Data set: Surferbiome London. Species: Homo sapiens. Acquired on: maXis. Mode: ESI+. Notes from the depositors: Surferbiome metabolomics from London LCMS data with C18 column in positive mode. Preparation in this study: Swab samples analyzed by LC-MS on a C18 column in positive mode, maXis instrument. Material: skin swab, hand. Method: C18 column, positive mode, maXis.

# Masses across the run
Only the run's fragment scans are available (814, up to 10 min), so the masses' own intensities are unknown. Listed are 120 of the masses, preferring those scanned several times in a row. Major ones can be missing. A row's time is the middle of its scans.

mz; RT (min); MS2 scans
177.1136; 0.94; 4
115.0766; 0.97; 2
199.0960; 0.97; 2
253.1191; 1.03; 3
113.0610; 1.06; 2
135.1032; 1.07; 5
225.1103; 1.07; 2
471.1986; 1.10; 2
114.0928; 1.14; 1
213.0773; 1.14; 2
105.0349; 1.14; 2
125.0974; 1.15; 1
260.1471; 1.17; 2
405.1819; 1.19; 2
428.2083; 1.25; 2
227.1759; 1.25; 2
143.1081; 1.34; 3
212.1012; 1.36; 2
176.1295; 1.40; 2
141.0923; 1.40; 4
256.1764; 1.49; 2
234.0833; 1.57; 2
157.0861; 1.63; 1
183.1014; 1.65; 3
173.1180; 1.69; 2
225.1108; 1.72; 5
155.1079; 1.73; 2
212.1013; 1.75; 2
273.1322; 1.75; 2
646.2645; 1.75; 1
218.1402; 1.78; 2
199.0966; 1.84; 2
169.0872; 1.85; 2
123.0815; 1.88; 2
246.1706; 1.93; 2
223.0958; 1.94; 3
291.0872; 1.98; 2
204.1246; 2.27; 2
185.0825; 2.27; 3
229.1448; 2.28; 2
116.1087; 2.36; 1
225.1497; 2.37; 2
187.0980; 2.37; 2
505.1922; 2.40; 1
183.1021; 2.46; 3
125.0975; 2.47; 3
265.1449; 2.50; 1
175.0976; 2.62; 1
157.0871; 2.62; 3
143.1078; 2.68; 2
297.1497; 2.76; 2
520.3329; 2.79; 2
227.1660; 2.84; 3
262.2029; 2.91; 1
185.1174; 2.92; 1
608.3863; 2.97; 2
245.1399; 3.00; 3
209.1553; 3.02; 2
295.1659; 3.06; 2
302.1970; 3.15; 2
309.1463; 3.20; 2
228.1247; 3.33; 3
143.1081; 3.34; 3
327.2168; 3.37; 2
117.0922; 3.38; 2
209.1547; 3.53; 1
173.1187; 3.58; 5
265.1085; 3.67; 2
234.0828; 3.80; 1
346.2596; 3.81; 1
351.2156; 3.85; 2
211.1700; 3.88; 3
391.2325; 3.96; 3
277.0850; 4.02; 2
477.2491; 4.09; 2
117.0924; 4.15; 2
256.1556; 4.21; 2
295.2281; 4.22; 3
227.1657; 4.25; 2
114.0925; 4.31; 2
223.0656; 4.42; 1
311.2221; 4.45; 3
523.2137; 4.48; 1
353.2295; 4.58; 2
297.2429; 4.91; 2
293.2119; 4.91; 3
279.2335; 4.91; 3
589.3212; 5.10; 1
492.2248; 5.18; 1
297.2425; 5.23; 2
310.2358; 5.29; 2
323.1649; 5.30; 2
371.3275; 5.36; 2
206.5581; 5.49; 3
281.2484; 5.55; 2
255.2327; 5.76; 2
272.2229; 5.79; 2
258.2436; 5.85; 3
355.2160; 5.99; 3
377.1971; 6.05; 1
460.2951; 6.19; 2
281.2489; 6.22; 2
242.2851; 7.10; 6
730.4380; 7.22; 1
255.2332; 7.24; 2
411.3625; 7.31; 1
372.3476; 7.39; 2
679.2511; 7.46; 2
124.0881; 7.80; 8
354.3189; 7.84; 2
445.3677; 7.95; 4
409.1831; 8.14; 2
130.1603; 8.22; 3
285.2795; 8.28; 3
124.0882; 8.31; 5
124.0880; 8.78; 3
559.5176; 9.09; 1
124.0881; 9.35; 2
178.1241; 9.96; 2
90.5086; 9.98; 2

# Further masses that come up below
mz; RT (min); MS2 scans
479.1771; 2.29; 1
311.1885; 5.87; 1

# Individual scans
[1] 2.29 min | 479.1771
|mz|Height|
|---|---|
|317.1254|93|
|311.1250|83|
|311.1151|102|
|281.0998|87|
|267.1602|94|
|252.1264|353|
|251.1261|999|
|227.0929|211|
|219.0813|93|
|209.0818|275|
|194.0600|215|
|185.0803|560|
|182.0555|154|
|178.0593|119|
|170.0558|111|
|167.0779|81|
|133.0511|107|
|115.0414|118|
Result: Likely Kelampayoside A, COc1cc(OC2OC(COC3OCC(O)(CO)C3O)C(O)C(O)C2O)cc(OC)c1OC or a close isomer (C20H30O13, [M+H]+). This scan alone may not settle the call.
Possible structures for C20H30O13 [M+H]+ (probability):
Kelampayoside A, COc1cc(OC2OC(COC3OCC(O)(CO)C3O)C(O)C(O)C2O)cc(OC)c1OC (0.22)
COc1cc(OC2OC(COC3OCC(O)C(O)C3O)C(O)C(O)C2O)cc(OC)c1OC (0.03)
something else (0.75)
Peaks:
m/z 170.0558 C8H10O4+•
m/z 182.0555 C9H10O4+•
m/z 185.0803 C9H13O4+
m/z 251.1261 C14H19O4+
m/z 281.0998 C14H17O6+
m/z 311.1250 C19H19O4+

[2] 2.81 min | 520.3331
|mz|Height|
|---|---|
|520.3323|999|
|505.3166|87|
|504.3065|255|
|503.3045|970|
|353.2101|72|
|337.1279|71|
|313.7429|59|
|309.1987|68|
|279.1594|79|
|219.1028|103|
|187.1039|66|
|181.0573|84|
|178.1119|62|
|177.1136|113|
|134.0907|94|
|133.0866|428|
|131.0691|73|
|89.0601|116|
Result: undecaethylene glycol, OCCOCCOCCOCCOCCOCCOCCOCCOCCOCCOCCO; C22H46O12, [M+NH4]+. No standard was run.
Possible structures for C22H46O12 [M+NH4]+ (probability):
undecaethylene glycol, OCCOCCOCCOCCOCCOCCOCCOCCOCCOCCOCCO (0.95)
something else (0.05)
Peaks:
m/z 89.0601 C4H9O2+ from *CCOCCO
m/z 131.0691 C6H11O3+
m/z 177.1136 C11H15NO+•
m/z 219.1028 C16H13N+•
m/z 279.1594 C16H23O4+
m/z 503.3045 C22H47O12+ loss of NH3
m/z 520.3323 C22H50NO12+ precursor

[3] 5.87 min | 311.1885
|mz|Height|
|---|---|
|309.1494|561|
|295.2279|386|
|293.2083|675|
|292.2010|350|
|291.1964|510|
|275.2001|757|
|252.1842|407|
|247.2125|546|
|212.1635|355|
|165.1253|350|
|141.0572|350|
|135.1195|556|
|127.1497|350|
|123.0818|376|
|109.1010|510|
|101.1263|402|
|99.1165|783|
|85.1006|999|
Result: [M+H]+ of C14H30O5S; a weak lead is C12-ae1s (tentative), CCCCCCCCCCCCOCCOS(=O)(=O)O or something close to it. Some main peaks are unassigned, so the spectrum may be mixed.

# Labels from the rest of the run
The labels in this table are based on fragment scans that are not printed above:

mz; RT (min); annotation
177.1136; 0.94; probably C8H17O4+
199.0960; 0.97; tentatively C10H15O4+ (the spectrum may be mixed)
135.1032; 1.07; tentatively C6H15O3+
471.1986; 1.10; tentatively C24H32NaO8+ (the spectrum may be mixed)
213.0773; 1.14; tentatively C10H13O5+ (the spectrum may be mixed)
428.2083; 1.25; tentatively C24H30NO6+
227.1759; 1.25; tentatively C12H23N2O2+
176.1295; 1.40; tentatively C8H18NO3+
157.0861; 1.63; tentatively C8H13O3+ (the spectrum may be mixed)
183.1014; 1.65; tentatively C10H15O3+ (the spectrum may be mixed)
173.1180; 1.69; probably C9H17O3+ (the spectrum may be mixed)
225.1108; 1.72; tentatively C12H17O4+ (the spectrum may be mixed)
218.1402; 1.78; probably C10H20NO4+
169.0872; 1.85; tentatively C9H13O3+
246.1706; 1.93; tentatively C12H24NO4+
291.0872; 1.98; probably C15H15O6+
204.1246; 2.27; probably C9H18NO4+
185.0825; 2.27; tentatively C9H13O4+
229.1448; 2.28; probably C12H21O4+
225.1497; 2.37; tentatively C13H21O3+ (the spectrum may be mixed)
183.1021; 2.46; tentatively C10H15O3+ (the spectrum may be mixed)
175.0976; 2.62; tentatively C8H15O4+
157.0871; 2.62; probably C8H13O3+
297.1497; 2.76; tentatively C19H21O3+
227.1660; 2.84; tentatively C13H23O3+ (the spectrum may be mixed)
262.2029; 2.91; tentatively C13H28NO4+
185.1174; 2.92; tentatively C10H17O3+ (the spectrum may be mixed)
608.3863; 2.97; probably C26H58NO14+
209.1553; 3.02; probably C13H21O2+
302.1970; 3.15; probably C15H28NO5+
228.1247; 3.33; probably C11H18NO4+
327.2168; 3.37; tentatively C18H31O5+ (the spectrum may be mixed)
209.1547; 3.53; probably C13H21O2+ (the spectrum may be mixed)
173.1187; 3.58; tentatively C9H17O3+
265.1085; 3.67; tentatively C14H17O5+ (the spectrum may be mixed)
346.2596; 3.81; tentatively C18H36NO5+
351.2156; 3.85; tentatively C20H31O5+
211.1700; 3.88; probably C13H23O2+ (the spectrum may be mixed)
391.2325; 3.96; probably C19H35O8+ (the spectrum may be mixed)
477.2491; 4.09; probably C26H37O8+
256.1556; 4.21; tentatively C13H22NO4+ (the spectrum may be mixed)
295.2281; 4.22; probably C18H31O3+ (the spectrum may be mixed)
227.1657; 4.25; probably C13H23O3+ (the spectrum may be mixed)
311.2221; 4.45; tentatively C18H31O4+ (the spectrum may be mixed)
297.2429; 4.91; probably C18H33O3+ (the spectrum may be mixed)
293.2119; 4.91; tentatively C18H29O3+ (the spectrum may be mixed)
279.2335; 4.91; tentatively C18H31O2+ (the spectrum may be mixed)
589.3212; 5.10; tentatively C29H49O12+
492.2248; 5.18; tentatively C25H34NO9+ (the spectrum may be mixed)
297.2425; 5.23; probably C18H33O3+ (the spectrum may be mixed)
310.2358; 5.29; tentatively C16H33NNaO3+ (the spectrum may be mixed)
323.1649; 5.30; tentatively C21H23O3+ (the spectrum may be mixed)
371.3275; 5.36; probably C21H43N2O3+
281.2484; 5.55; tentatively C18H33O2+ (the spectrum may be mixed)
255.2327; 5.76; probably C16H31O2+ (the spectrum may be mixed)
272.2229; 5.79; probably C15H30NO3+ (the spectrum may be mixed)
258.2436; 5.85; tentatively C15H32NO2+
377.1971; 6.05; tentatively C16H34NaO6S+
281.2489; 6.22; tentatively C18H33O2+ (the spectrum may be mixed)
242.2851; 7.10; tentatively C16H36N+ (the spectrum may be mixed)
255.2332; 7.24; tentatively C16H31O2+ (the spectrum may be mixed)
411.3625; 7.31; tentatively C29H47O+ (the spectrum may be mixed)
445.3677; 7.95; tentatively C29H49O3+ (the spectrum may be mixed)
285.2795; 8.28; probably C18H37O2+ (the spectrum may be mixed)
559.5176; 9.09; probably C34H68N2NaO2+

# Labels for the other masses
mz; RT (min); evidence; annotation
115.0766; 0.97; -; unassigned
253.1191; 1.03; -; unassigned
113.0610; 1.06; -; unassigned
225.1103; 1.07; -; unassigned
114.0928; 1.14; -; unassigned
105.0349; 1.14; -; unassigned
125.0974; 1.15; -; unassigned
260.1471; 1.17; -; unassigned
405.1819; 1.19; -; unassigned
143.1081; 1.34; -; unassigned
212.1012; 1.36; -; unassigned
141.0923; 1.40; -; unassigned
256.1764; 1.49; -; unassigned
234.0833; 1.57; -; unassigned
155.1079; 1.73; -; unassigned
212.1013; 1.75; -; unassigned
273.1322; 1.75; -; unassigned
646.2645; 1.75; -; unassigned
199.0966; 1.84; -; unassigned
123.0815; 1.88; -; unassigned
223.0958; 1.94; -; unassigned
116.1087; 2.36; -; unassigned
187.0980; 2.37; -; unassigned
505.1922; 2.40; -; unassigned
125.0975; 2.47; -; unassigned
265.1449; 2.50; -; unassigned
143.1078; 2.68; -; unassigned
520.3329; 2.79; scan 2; undecaethylene glycol, C22H46O12 [M+NH4]+, usually a lab contaminant
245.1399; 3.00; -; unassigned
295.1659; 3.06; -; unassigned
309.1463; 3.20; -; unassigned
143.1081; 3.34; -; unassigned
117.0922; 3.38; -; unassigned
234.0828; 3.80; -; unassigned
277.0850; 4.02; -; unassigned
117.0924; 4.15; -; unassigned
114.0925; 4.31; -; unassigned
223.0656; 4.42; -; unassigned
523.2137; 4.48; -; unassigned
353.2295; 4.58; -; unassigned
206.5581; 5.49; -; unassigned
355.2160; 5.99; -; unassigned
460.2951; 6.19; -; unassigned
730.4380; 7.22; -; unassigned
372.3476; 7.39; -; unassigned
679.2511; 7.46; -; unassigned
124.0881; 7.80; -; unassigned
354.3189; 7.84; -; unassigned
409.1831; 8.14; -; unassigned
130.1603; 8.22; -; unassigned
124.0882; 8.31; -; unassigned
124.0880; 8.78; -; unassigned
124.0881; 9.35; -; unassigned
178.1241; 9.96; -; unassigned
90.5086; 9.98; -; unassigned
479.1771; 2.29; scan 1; likely Kelampayoside A or an isomer, C20H30O13 [M+H]+
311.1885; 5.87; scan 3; tentatively C12-ae1s (tentative) or an isomer, C14H30O5S [M+H]+ (the spectrum may be mixed), usually a lab contaminant

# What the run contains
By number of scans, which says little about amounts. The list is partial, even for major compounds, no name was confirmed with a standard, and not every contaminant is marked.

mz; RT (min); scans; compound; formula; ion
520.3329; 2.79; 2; undecaethylene glycol, usually a lab contaminant; C22H46O12; [M+NH4]+
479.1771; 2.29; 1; likely Kelampayoside A or an isomer; C20H30O13; [M+H]+
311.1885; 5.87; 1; tentatively C12-ae1s (tentative) or an isomer (the spectrum may be mixed), usually a lab contaminant; C14H30O5S; [M+H]+